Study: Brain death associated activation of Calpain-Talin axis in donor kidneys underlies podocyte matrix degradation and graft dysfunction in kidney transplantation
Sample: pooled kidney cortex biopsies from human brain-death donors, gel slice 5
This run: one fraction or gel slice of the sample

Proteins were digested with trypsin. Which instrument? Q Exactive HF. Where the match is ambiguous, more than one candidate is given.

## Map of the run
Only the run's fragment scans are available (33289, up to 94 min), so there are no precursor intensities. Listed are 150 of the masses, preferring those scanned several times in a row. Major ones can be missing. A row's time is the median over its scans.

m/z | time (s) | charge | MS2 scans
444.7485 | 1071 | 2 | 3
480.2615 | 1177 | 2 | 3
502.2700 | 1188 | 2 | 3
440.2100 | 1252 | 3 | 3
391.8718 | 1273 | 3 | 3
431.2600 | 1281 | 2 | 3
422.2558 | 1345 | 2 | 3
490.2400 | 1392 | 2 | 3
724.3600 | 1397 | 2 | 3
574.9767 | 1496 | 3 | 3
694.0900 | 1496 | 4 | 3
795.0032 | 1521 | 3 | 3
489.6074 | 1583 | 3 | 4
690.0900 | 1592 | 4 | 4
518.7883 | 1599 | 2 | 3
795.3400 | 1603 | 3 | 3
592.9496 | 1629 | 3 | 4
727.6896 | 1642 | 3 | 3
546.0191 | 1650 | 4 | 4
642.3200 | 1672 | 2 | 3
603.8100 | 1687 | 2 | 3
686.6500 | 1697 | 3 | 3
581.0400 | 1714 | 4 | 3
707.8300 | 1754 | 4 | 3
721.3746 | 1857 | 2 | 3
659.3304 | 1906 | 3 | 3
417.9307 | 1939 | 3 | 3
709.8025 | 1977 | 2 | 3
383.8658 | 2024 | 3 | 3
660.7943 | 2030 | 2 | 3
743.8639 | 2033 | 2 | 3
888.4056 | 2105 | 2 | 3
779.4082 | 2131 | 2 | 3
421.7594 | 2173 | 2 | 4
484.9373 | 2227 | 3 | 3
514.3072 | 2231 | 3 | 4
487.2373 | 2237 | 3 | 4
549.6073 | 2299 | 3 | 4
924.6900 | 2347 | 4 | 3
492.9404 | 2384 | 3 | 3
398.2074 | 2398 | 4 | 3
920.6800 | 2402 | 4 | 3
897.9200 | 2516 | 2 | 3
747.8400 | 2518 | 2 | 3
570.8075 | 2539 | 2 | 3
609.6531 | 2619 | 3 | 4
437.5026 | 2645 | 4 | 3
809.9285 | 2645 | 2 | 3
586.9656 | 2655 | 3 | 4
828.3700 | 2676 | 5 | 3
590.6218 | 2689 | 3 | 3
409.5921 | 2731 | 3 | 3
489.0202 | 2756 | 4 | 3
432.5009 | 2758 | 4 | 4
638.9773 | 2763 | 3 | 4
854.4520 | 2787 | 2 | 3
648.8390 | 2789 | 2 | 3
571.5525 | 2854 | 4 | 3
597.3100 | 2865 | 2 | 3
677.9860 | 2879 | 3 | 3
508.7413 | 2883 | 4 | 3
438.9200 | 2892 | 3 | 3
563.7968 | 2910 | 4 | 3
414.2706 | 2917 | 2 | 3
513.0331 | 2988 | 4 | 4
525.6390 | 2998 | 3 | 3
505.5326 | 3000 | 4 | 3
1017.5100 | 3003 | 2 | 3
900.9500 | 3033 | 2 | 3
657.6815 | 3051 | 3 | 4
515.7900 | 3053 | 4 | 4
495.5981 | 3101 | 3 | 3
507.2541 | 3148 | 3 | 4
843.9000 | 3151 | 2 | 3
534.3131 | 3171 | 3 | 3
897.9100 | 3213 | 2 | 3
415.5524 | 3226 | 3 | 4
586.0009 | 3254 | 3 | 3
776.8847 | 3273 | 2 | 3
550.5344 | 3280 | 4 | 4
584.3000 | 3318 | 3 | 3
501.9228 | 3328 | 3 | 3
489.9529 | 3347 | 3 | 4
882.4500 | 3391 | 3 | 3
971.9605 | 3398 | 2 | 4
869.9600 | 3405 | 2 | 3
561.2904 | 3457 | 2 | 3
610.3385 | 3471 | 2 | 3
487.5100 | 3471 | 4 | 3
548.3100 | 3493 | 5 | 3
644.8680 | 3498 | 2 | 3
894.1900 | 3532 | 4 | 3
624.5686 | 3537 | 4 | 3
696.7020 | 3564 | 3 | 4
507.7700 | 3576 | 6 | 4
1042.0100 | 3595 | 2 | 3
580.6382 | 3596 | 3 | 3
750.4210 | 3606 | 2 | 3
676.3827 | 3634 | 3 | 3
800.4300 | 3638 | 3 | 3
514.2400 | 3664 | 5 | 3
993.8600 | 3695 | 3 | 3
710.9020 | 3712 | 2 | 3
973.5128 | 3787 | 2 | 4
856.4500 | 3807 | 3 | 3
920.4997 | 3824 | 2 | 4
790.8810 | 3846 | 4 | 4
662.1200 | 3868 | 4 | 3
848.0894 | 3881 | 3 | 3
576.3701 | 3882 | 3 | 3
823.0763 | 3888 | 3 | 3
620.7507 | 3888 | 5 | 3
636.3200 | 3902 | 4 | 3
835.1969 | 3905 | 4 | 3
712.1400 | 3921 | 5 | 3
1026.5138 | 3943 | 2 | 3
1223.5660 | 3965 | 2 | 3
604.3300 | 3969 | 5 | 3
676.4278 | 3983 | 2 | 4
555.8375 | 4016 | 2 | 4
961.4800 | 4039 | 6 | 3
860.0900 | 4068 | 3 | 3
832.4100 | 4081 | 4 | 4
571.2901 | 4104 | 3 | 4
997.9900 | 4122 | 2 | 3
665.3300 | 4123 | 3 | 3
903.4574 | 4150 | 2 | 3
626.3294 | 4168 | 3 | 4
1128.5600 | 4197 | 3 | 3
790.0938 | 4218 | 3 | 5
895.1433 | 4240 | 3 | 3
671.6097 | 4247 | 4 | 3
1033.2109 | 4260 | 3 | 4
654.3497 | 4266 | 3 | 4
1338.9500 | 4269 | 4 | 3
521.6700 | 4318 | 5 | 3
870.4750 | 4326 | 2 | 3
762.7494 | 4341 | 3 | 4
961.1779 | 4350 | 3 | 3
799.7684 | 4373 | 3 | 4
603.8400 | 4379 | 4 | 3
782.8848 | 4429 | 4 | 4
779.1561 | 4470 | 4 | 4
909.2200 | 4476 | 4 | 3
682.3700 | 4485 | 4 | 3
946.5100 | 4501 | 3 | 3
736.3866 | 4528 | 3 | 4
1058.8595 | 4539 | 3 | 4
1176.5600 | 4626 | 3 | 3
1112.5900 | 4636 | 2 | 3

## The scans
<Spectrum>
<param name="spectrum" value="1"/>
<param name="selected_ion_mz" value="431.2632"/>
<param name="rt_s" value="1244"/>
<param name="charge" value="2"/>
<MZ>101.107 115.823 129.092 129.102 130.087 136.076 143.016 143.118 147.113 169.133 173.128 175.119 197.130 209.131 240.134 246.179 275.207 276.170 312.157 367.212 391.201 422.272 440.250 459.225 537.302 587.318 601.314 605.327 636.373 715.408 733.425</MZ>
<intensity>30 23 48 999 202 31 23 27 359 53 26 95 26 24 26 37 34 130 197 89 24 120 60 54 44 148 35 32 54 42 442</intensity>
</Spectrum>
Interpreted peaks:
y1 +K	147.11
y2 +K	275.21
y3 +F	422.27
y4 +D	537.30
y5 +V	636.37
y6 +P	733.43
y6²⁺	367.21
b4	440.25
b5 +F	587.32
b6 +K	715.41
y1-H2O	129.10
y1-NH3	130.09
b2-NH3	209.13
a1	101.11
int(PV-CO)	169.13
int(PV)	197.13
int(FK)	276.17
int(PVD)	312.16
int(PVDF)	459.23
Best match: KPVDFKK, 99%
Protein: SWI/SNF-related matrix-associated actin-dependent regulator of chromatin subfamily A member 4 (SMARCA4, P51532) (or a close relative)

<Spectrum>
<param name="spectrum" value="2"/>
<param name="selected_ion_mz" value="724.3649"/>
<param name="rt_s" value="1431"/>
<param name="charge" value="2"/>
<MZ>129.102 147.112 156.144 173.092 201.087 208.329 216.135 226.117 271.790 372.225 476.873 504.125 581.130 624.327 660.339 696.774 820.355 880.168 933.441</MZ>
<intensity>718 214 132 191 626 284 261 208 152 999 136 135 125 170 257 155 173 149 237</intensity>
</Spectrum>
Interpreted peaks:
y1 +K	147.11
y6	820.36
y7 +L	933.44
y10²⁺ +VSK	624.33
b2 +AE	201.09
y1-H2O	129.10
a2	173.09
Best match: AEVSKLEQQC(cam)QK, 90%
Protein: Nuclear mitotic apparatus protein 1 (NUMA1, Q14980)

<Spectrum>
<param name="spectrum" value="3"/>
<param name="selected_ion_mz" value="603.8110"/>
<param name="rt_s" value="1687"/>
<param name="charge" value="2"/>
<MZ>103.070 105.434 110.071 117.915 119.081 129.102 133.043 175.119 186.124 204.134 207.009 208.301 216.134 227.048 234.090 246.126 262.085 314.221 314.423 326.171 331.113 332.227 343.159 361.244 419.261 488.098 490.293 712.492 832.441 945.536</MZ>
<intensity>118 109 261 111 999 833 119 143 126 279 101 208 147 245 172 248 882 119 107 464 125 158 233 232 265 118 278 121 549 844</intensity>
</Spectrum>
Interpreted peaks:
y2 +GK	204.13
y3 +K	332.23
y4 +S	419.26
y5 +A	490.29
y9	945.54
b2 +TC(cam)	262.09
y1-H2O	129.10
y2-H2O	186.12
a2	234.09
int(LDN)	343.16
imm C(cam)	133.04
Best match: TC(cam)LDNLASKGK, 99%
Protein: Ras GTPase-activating-like protein IQGAP1 (IQGAP1, P46940)

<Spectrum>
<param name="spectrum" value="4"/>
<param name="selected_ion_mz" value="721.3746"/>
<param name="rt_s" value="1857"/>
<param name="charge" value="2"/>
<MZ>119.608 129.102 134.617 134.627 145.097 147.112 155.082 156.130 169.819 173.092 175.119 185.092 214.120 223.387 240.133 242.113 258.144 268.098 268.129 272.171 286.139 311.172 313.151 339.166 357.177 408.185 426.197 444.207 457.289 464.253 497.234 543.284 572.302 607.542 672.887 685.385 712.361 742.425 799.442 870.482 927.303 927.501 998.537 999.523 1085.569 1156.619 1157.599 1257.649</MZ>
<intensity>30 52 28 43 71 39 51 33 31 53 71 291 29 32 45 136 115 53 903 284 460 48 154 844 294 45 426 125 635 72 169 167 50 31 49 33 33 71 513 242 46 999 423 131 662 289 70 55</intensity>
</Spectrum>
Interpreted peaks:
y1 +R	175.12
y2 +P	272.17
y4 +GK	457.29
y7 +GID	742.43
y8 +G	799.44
y9 +A	870.48
y10 +G	927.50
y10²⁺	464.25
y11 +A	998.54
y12 +S	1085.57
y12²⁺	543.28
y14 +TA	1257.65
b2 +(ac)-AA	185.09
b3 +T	286.14
b4 +A	357.18
b5 +S	444.21
b3-H2O	268.13
b4-H2O	339.17
b5-H2O	426.20
b6-H2O	497.23
a3	258.14
p-H2O²⁺	712.36
int(AT-CO)	145.10
int(AT-H2O)	155.08
int(AT)	173.09
Best match: (ac)-AATASAGAGGIDGKPR, 99%
Protein: Mitochondrial 2-oxoglutarate/malate carrier protein (SLC25A11, Q02978)

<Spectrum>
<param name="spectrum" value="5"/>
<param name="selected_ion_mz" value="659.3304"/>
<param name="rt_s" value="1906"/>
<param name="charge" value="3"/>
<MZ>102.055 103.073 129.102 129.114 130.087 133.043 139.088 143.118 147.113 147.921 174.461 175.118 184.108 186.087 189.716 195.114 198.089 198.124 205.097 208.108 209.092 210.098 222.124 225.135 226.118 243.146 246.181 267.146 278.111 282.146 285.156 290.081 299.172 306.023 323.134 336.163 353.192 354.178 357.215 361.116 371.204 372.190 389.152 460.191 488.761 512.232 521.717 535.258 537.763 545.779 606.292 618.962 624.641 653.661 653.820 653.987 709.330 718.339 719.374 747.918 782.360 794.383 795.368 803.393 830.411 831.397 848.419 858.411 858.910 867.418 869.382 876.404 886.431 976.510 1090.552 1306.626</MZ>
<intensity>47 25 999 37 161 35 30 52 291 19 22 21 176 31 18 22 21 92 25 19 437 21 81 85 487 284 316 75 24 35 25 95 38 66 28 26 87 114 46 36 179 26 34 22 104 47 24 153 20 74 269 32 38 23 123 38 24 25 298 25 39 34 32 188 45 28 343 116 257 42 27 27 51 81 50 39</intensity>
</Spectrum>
Interpreted peaks:
y1 +K	147.11
y2 +V	246.18
y4 +C(cam)E	535.26
y5 +A	606.29
y6 +L	719.37
y7 +E	848.42
y8 +K	976.51
y8²⁺	488.76
y9 +N	1090.55
y9²⁺	545.78
y11 +TD	1306.63
y11²⁺	653.82
y12²⁺ +E	718.34
y14²⁺ +GL	803.39
y15²⁺ +Q	867.42
b2 +NK	243.15
b3 +Q	371.20
b8	886.43
y1-H2O	129.10
y1-NH3	130.09
y3-H2O	357.22
y7-H2O	830.41
y7-NH3	831.40
y12-H2O²⁺	709.33
y14-H2O²⁺	794.38
y15-H2O²⁺	858.41
y15-NH3²⁺	858.91
b2-H2O	225.14
b2-NH3	226.12
b3-H2O	353.19
b3-NH3	354.18
p-NH3³⁺	653.66
int(QG)	186.09
int(C(cam)E)	290.08
int(QGL)	299.17
int(AC(cam)E)	361.12
int(NKE)	372.19
int(C(cam)EV)	389.15
imm E	102.06
imm C(cam)	133.04
Best match: NKQGLETDNKELAC(cam)EVK, 99%
Protein: Myosin-10 (MYH10, P35580)

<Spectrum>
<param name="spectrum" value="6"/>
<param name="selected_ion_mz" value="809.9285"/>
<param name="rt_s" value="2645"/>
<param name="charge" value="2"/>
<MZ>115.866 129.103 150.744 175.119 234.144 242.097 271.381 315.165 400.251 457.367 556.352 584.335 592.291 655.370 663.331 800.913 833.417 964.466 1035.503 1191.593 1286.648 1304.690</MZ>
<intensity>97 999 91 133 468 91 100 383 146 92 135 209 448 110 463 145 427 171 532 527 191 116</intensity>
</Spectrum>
Interpreted peaks:
y2 +SK	234.14
y6	592.29
y7 +A	663.33
y9 +GI	833.42
y10 +M	964.47
y11 +A	1035.50
y13 +GV	1191.59
y14 +I	1304.69
b3 +KAD	315.17
b6 +IGV	584.34
b7 +A	655.37
b14	1286.65
y1-H2O	129.10
p-H2O²⁺	800.91
Best match: KADIGVAMGIAGSDVSK, 99%
Protein: Sodium/potassium-transporting ATPase subunit alpha-1 (ATP1A1, P05023) (or a close relative)

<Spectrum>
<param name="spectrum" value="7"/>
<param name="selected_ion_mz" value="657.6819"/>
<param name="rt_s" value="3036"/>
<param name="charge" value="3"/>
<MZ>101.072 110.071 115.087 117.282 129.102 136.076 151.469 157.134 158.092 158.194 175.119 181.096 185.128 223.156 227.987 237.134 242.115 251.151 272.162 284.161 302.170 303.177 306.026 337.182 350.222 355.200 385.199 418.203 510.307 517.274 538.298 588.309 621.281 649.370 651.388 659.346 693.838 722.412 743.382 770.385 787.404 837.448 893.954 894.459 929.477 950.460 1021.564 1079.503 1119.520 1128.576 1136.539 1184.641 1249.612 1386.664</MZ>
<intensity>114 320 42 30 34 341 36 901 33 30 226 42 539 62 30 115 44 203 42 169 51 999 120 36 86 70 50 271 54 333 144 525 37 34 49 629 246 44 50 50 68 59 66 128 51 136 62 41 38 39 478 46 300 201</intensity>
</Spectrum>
Interpreted peaks:
y1 +R	175.12
y3 +GA	303.18
y4 +D	418.20
y5 +V	517.27
y6 +A	588.31
y7 +A	659.35
y8 +Q	787.40
y9 +Y	950.46
y10 +E	1079.50
y11 +G	1136.54
y12 +L	1249.61
y13 +H	1386.66
y13²⁺	693.84
y14²⁺ +V	743.38
y17²⁺ +STL	893.95
y18²⁺ +A	929.48
b2 +LA	185.13
b3 +S	272.16
b7	722.41
b10 +LGE	1021.56
b11 +Y	1184.64
y1-NH3	158.09
y8-NH3	770.39
y8-H2O²⁺	385.20
y11-NH3	1119.52
b4-H2O	355.20
a2	157.13
int(HL-CO)	223.16
int(VH)	237.13
int(HL)	251.15
int(STL-H2O)	284.16
int(STL)	302.17
imm Q	101.07
imm H	110.07
imm Y	136.08
y17²⁺+i	894.46
Best match: LASTLVHLGEYQAAVDGAR, 99%
Protein: Clathrin heavy chain 1 (CLTC, Q00610)

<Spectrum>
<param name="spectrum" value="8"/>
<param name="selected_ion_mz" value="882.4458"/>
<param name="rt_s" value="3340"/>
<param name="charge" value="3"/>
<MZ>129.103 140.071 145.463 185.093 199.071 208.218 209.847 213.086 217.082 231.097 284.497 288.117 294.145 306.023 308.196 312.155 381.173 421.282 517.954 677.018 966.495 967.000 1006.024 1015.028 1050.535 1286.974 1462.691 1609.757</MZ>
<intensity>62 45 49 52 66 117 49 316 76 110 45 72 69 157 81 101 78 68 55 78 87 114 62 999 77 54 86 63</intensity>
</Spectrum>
Interpreted peaks:
y6²⁺	308.20
y17²⁺	966.50
y18²⁺ +P	1015.03
y19²⁺ +A	1050.54
b2 +ET	231.10
y1-H2O	129.10
y18-H2O²⁺	1006.02
b2-H2O	213.09
b3-H2O	312.16
int(SE-H2O)	199.07
int(SE)	217.08
int(SEA)	288.12
int(PPLL)	421.28
y17²⁺+i	967.00
Best match: ETVSEAPPLLFSDEEEKEAQLGVK, 60%
Protein: WASH complex subunit 2A (WASHC2A, Q641Q2) (or a close relative), if the peptide is right

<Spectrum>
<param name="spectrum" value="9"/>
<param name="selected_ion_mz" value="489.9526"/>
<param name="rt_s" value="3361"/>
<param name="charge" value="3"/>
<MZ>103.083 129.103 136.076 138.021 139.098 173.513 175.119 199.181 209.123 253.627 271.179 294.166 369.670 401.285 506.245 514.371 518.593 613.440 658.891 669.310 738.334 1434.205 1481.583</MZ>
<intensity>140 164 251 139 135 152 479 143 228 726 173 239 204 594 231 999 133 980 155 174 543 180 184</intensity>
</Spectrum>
Interpreted peaks:
y1 +R	175.12
y3 +LL	401.29
y4 +L	514.37
y5 +V	613.44
b2 +RH	294.17
b4 +PD	506.25
b4²⁺	253.63
b5 +Y	669.31
y2-NH3	271.18
b6-H2O	738.33
b6-H2O²⁺	369.67
imm Y	136.08
Best match: RHPDYSVVLLLR, 99%
Protein: Albumin (ALB, P02768)

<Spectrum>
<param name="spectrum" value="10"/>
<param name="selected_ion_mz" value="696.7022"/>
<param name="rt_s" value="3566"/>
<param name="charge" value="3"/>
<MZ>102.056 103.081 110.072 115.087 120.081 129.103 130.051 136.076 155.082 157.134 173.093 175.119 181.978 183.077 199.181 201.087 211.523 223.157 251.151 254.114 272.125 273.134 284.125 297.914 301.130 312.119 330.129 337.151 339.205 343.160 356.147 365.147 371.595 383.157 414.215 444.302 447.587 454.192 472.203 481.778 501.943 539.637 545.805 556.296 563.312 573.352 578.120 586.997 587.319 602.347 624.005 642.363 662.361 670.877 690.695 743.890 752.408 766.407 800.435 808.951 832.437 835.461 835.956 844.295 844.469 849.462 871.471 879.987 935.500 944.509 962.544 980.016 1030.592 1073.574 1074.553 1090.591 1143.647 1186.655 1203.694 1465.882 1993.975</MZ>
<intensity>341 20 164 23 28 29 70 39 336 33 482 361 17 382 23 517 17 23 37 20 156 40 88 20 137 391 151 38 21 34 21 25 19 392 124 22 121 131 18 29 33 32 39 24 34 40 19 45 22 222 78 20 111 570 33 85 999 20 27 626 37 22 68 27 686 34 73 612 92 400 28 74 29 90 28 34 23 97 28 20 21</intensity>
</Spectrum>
Interpreted peaks:
y1 +R	175.12
y3 +LR	444.30
y4 +E	573.35
y6 +FE	849.46
y7 +L	962.54
y7²⁺	481.78
y8²⁺ +Q	545.81
y9 +L	1203.69
y9²⁺	602.35
y10²⁺ +H	670.88
y11²⁺ +Y	752.41
y12²⁺ +I	808.95
y13²⁺ +A	844.47
y14²⁺ +A	879.99
y14³⁺	587.00
y15²⁺ +E	944.51
b2 +EA	201.09
b3 +E	330.13
b5 +AA	472.20
y6-NH3	832.44
y8-NH3	1073.57
y9-NH3	1186.66
y10-NH3²⁺	662.36
y11-NH3²⁺	743.89
y12-NH3²⁺	800.44
y13-H2O²⁺	835.46
y13-NH3²⁺	835.96
y14-NH3²⁺	871.47
y15-H2O²⁺	935.50
b2-H2O	183.08
b3-H2O	312.12
b4-H2O	383.16
b5-H2O	454.19
a1	102.06
a2	173.09
p-H2O³⁺	690.70
int(HL-CO)	223.16
int(HL)	251.15
int(AEA-H2O)	254.11
int(AEA)	272.13
int(YH-CO)	273.13
int(YH)	301.13
int(AEAA)	343.16
int(IYH)	414.22
imm H	110.07
imm F	120.08
imm Y	136.08
Best match: EAEAAIYHLQLFEELRR, 99%
Protein: Pyruvate kinase PKM (PKM, P14618)

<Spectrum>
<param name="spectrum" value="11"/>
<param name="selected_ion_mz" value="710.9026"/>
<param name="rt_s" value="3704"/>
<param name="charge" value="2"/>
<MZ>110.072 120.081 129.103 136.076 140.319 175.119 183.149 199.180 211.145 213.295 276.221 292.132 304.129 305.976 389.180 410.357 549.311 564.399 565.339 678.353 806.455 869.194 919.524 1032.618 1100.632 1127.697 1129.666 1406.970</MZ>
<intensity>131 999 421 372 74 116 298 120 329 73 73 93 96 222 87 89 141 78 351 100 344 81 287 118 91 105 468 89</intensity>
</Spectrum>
Interpreted peaks:
y1 +R	175.12
y4 +FVQ	549.31
y5 +E	678.35
y6 +K	806.46
y7 +L	919.52
y8 +L	1032.62
y9 +P	1129.67
y9²⁺	565.34
b3 +SGF	292.13
b4 +P	389.18
int(PL-CO)	183.15
int(PL)	211.15
imm F	120.08
Best match: SGFPLLKEFVQR, 99%
Protein: Collagen alpha-3(VI) chain (COL6A3, P12111)

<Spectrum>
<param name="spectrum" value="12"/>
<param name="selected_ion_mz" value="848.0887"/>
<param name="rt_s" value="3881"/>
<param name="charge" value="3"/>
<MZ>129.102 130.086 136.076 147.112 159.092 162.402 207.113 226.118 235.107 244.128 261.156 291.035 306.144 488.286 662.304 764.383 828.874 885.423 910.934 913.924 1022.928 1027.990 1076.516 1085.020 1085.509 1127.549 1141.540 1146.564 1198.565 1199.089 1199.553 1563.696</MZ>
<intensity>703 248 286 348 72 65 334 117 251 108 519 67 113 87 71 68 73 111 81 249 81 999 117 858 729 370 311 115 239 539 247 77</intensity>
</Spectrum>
Interpreted peaks:
y1 +K	147.11
y2 +N	261.16
y4 +NL	488.29
b2 +AY	235.11
b3 +A	306.14
b12²⁺	662.30
b14²⁺ +FW	828.87
b15²⁺ +L	885.42
b16²⁺ +G	913.92
b18²⁺ +LD	1027.99
b19²⁺ +N	1085.02
b20²⁺ +L	1141.54
b21²⁺ +N	1198.57
y1-H2O	129.10
y1-NH3	130.09
y2-NH3	244.13
b19-NH3²⁺	1076.52
a2	207.11
imm Y	136.08
imm W	159.09
Best match: AYAAGFGDRREEFWLGLDNLNK, 90%
Protein: Tenascin (TNC, P24821)

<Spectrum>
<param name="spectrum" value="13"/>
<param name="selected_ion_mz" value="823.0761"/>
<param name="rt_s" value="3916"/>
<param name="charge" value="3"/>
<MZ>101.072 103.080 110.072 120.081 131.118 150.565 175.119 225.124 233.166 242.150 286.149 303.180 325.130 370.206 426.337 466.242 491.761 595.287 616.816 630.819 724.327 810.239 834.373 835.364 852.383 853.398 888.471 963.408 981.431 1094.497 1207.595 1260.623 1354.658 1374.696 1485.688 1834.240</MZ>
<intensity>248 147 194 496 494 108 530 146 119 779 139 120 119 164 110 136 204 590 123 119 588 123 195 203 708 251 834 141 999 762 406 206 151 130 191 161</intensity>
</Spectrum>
Interpreted peaks:
y1 +R	175.12
y2 +Q	303.18
y3 +Y	466.24
y4 +E	595.29
y5 +E	724.33
y6 +Q	852.38
y7 +E	981.43
y8 +L	1094.50
y9 +I	1207.60
y10 +F	1354.66
y11 +M	1485.69
b2 +LQ	242.15
b3 +Q	370.21
b8²⁺	491.76
b10 +MF	1260.62
b10²⁺	630.82
y2-NH3	286.15
y6-H2O	834.37
y6-NH3	835.36
y7-H2O	963.41
y13-H2O²⁺	853.40
b2-NH3	225.12
imm Q	101.07
imm H	110.07
imm F	120.08
Best match: LQQLFNHTMFILEQEEYQR, 99%
Protein: Myosin-9 (MYH9, P35579) (or a close relative)

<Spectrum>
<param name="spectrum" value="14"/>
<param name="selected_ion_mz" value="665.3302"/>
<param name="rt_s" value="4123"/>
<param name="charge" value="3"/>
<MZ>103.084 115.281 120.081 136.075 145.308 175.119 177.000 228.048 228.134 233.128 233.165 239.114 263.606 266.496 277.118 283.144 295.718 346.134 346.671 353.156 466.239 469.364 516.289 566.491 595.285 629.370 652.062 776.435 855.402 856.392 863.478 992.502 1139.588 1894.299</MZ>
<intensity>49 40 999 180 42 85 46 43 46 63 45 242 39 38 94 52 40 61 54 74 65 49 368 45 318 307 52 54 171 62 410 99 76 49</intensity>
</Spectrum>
Interpreted peaks:
y1 +R	175.12
y4 +NNL	516.29
y5 +I	629.37
y6 +F	776.44
y7 +S	863.48
y8 +E	992.50
y9 +F	1139.59
b2 +TH	239.11
b3 +N	353.16
b4 +L	466.24
b5 +E	595.29
b6²⁺ +P	346.67
b7 +Y	855.40
int(NL)	228.13
int(FE)	277.12
imm F	120.08
imm Y	136.08
Best match: THNLEPYFESFINNLR, 99%
Protein: Keratin, type II cytoskeletal 1 (KRT1, P04264) (or a close relative), a common contaminant

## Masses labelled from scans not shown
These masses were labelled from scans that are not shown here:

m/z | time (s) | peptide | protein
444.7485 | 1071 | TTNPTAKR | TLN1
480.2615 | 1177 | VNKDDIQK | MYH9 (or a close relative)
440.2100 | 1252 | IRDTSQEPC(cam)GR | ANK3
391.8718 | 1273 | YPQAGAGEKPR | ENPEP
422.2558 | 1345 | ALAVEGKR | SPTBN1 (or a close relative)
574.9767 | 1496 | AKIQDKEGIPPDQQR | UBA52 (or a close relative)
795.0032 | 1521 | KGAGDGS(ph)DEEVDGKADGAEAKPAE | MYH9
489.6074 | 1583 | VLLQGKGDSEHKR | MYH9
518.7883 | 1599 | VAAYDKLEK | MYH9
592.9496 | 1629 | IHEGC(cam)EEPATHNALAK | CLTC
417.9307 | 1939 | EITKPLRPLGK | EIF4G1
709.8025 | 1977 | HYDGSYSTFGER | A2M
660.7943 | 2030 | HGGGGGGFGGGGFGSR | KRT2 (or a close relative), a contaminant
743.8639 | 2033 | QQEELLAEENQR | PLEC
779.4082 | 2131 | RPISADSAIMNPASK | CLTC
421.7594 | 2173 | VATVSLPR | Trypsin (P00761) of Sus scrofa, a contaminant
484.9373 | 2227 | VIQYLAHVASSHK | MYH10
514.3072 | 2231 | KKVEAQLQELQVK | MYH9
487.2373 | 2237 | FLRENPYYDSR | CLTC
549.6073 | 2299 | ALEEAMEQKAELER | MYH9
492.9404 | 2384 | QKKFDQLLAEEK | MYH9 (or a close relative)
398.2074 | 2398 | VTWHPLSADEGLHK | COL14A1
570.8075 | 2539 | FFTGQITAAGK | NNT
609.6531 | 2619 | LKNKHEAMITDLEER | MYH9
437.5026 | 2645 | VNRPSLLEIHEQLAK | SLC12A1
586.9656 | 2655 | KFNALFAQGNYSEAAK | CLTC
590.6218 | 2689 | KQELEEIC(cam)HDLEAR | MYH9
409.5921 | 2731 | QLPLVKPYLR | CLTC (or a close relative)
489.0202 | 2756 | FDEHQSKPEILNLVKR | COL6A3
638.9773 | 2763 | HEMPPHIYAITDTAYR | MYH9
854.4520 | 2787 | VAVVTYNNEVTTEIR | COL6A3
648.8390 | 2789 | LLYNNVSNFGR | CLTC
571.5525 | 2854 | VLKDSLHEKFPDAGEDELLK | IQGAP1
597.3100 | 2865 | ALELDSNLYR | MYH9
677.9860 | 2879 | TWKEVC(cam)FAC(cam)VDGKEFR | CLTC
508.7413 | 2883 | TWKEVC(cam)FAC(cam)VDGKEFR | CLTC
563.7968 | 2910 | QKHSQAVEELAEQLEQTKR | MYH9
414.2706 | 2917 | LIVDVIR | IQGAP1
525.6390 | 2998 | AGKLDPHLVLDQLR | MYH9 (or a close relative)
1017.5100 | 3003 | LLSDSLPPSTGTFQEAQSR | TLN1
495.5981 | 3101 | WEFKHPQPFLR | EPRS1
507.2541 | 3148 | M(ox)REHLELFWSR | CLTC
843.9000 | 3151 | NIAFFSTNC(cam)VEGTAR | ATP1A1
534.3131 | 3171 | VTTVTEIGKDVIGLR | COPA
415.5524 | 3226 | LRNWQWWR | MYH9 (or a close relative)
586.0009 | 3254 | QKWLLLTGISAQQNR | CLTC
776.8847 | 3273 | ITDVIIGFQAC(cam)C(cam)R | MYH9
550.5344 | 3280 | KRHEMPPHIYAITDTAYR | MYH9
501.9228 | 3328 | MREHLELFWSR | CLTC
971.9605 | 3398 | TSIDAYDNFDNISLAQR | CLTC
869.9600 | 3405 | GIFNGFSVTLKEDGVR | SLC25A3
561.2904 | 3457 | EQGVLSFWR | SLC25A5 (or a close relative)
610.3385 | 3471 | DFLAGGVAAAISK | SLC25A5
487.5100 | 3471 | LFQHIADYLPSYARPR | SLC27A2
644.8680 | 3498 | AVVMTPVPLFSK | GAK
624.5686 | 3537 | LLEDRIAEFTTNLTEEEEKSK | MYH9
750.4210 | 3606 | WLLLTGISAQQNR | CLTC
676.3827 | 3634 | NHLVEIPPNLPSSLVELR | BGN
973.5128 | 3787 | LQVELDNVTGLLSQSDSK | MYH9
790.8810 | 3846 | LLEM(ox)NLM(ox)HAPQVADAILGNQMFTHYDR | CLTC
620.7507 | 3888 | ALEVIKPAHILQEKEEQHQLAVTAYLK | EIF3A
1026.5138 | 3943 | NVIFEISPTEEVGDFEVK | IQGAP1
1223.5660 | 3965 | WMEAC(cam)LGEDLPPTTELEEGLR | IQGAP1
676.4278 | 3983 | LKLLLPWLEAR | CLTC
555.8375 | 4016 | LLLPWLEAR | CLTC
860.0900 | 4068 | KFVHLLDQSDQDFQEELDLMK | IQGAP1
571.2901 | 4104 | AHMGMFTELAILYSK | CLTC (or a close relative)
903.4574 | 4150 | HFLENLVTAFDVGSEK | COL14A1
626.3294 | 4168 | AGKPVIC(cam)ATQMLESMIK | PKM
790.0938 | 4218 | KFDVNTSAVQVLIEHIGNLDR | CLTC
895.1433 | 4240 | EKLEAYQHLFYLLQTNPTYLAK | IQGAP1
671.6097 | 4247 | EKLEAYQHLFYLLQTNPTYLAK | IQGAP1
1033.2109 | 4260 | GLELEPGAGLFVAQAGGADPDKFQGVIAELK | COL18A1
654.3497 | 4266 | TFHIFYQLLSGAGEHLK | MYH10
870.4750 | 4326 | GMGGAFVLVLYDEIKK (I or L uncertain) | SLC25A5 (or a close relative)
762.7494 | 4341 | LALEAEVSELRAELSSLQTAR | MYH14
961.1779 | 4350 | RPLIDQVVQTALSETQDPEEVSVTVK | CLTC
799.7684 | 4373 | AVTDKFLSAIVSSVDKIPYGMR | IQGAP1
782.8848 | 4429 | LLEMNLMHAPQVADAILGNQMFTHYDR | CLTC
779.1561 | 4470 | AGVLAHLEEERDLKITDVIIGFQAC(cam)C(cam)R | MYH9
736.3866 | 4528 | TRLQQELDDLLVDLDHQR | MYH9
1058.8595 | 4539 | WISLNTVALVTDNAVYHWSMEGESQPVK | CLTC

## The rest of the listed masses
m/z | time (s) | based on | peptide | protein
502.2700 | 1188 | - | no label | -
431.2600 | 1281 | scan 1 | KPVDFKK | SMARCA4 (or a close relative)
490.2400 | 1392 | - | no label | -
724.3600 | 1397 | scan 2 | AEVSKLEQQC(cam)QK | NUMA1
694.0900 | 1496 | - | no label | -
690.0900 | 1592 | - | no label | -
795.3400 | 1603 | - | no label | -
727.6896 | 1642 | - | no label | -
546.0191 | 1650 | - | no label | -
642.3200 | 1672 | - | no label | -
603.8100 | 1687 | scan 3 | TC(cam)LDNLASKGK | IQGAP1
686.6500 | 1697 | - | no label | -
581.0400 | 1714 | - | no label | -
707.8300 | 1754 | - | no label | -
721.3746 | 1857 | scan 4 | (ac)-AATASAGAGGIDGKPR | SLC25A11
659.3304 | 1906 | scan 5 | NKQGLETDNKELAC(cam)EVK | MYH10
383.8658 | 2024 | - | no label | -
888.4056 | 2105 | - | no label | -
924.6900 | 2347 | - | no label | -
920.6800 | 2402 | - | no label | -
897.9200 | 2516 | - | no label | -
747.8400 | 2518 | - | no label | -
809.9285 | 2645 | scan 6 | KADIGVAMGIAGSDVSK | ATP1A1 (or a close relative)
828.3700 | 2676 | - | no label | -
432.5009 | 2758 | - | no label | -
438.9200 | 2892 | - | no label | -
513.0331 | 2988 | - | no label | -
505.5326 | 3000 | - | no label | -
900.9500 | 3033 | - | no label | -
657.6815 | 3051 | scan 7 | LASTLVHLGEYQAAVDGAR | CLTC
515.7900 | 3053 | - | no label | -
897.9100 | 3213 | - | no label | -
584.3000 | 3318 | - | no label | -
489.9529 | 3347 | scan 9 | RHPDYSVVLLLR | ALB
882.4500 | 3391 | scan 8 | ETVSEAPPLLFSDEEEKEAQLGVK (uncertain) | WASHC2A (or a close relative), if the peptide is right
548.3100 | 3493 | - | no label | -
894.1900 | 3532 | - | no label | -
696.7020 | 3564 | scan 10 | EAEAAIYHLQLFEELRR | PKM
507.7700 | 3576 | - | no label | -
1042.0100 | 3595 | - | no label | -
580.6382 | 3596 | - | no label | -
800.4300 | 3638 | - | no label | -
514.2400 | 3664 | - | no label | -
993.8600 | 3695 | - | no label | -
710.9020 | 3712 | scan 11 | SGFPLLKEFVQR | COL6A3
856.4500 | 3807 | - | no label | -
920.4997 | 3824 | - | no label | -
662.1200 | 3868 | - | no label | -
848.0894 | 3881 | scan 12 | AYAAGFGDRREEFWLGLDNLNK | TNC
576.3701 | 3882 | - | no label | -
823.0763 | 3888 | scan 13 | LQQLFNHTMFILEQEEYQR | MYH9 (or a close relative)
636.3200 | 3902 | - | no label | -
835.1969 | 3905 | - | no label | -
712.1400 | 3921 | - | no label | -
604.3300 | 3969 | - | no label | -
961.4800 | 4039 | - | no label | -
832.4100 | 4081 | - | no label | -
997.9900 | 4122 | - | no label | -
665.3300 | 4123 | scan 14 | THNLEPYFESFINNLR | KRT1 (or a close relative), a contaminant
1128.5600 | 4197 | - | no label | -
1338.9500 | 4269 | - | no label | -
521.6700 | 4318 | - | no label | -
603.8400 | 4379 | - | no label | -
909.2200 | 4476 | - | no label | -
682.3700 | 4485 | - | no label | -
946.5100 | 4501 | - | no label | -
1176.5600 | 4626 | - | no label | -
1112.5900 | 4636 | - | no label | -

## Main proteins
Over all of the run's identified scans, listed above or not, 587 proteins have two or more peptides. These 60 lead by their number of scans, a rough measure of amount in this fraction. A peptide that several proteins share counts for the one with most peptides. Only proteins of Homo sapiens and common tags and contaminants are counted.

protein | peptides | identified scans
Myosin-9 (MYH9, P35579) | 219 | 460
Clathrin heavy chain 1 (CLTC, Q00610) | 127 | 374
Ras GTPase-activating-like protein IQGAP1 (IQGAP1, P46940) | 120 | 186
Collagen alpha-3(VI) chain (COL6A3, P12111) | 98 | 146
Myosin-10 (MYH10, P35580) | 105 | 145
Bifunctional glutamate/proline--tRNA ligase (EPRS1, P07814) | 84 | 115
Ras GTPase-activating-like protein IQGAP2 (IQGAP2, Q13576) | 89 | 105
Eukaryotic translation initiation factor 3 subunit A (EIF3A, Q14152) | 82 | 99
Talin-1 (TLN1, Q9Y490) | 86 | 98
Cytoplasmic dynein 1 heavy chain 1 (DYNC1H1, Q14204) | 90 | 97
Myosin-11 (MYH11, P35749) | 71 | 91
Filamin-A (FLNA, P21333) | 78 | 90
Tensin-1 (TNS1, Q9HBL0) | 61 | 87
Spectrin beta chain, non-erythrocytic 1 (SPTBN1, Q01082) | 76 | 84
Alpha-2-macroglobulin (A2M, P01023) | 58 | 84
Periplakin (PPL, O60437) | 68 | 80
Tenascin (TNC, P24821) | 55 | 74
Basement membrane-specific heparan sulfate proteoglycan core protein (HSPG2, P98160) | 60 | 69
Sodium/potassium-transporting ATPase subunit alpha-1 (ATP1A1, P05023) | 47 | 69
NAD(P) transhydrogenase, mitochondrial (NNT, Q13423) | 51 | 68
von Willebrand factor A domain-containing protein 8 (VWA8, A3KMH1) | 57 | 63
Ankyrin-3 (ANK3, Q12955) | 52 | 63
Collagen alpha-1(XIV) chain (COL14A1, Q05707) | 51 | 63
Microtubule-associated protein 4 (MAP4, P27816) | 49 | 63
Eukaryotic translation initiation factor 4 gamma 1 (EIF4G1, Q04637) | 48 | 58
Complement C4-A (C4A, P0C0L4) (or a close relative) | 45 | 56
Dipeptidyl peptidase 4 (DPP4, P27487) | 41 | 55
Early endosome antigen 1 (EEA1, Q15075) | 49 | 54
Plectin (PLEC, Q15149) | 51 | 52
DNA-dependent protein kinase catalytic subunit (PRKDC, P78527) | 51 | 52
Laminin subunit gamma-1 (LAMC1, P11047) | 45 | 52
UDP-glucose:glycoprotein glucosyltransferase 1 (UGGT1, Q9NYU2) | 47 | 51
Laminin subunit beta-1 (LAMB1, P07942) | 41 | 50
ADP/ATP translocase 2 (SLC25A5, P05141) | 28 | 50
Spectrin alpha chain, non-erythrocytic 1 (SPTAN1, Q13813) | 44 | 48
Angiotensin-converting enzyme (ACE, P12821) | 36 | 47
Proteasome adapter and scaffold protein ECM29 (ECPAS, Q5VYK3) | 40 | 45
Integrin alpha-1 (ITGA1, P56199) | 32 | 45
STE20-like serine/threonine-protein kinase (SLK, Q9H2G2) | 36 | 44
Filamin-B (FLNB, O75369) | 39 | 42
Brefeldin A-inhibited guanine nucleotide-exchange protein 2 (ARFGEF2, Q9Y6D5) | 39 | 40
Glycogen debranching enzyme (AGL, P35573) | 36 | 39
Ankyrin-2 (ANK2, Q01484) | 35 | 39
Laminin subunit beta-2 (LAMB2, P55268) | 36 | 38
Keratin, type II cytoskeletal 1 (KRT1, P04264), a common contaminant | 26 | 38
Serine/threonine-protein kinase MRCK beta (CDC42BPB, Q9Y5S2) | 35 | 37
Nucleophosmin (NPM1, P06748) | 21 | 37
Tight junction protein 1 (TJP1, Q07157) | 30 | 35
Protein scribble homolog (SCRIB, Q14160) | 33 | 34
Coatomer subunit alpha (COPA, P53621) | 33 | 34
Kinesin-like protein KIF13B (KIF13B, Q9NQT8) | 31 | 33
Pyruvate kinase PKM (PKM, P14618) | 25 | 33
Myoferlin (MYOF, Q9NZM1) | 32 | 32
Complement C3 (C3, P01024) | 31 | 32
Solute carrier family 25 member 3 (SLC25A3, Q00325) | 19 | 32
DnaJ homolog subfamily C member 13 (DNAJC13, O75165) | 29 | 29
Unconventional myosin-VIIb (MYO7B, Q6PIF6) | 28 | 29
Rho guanine nucleotide exchange factor 12 (ARHGEF12, Q9NZN5) | 27 | 29
Solute carrier family 12 member 1 (SLC12A1, Q13621) | 21 | 29
Collagen alpha-1(XVIII) chain (COL18A1, P39060) | 19 | 29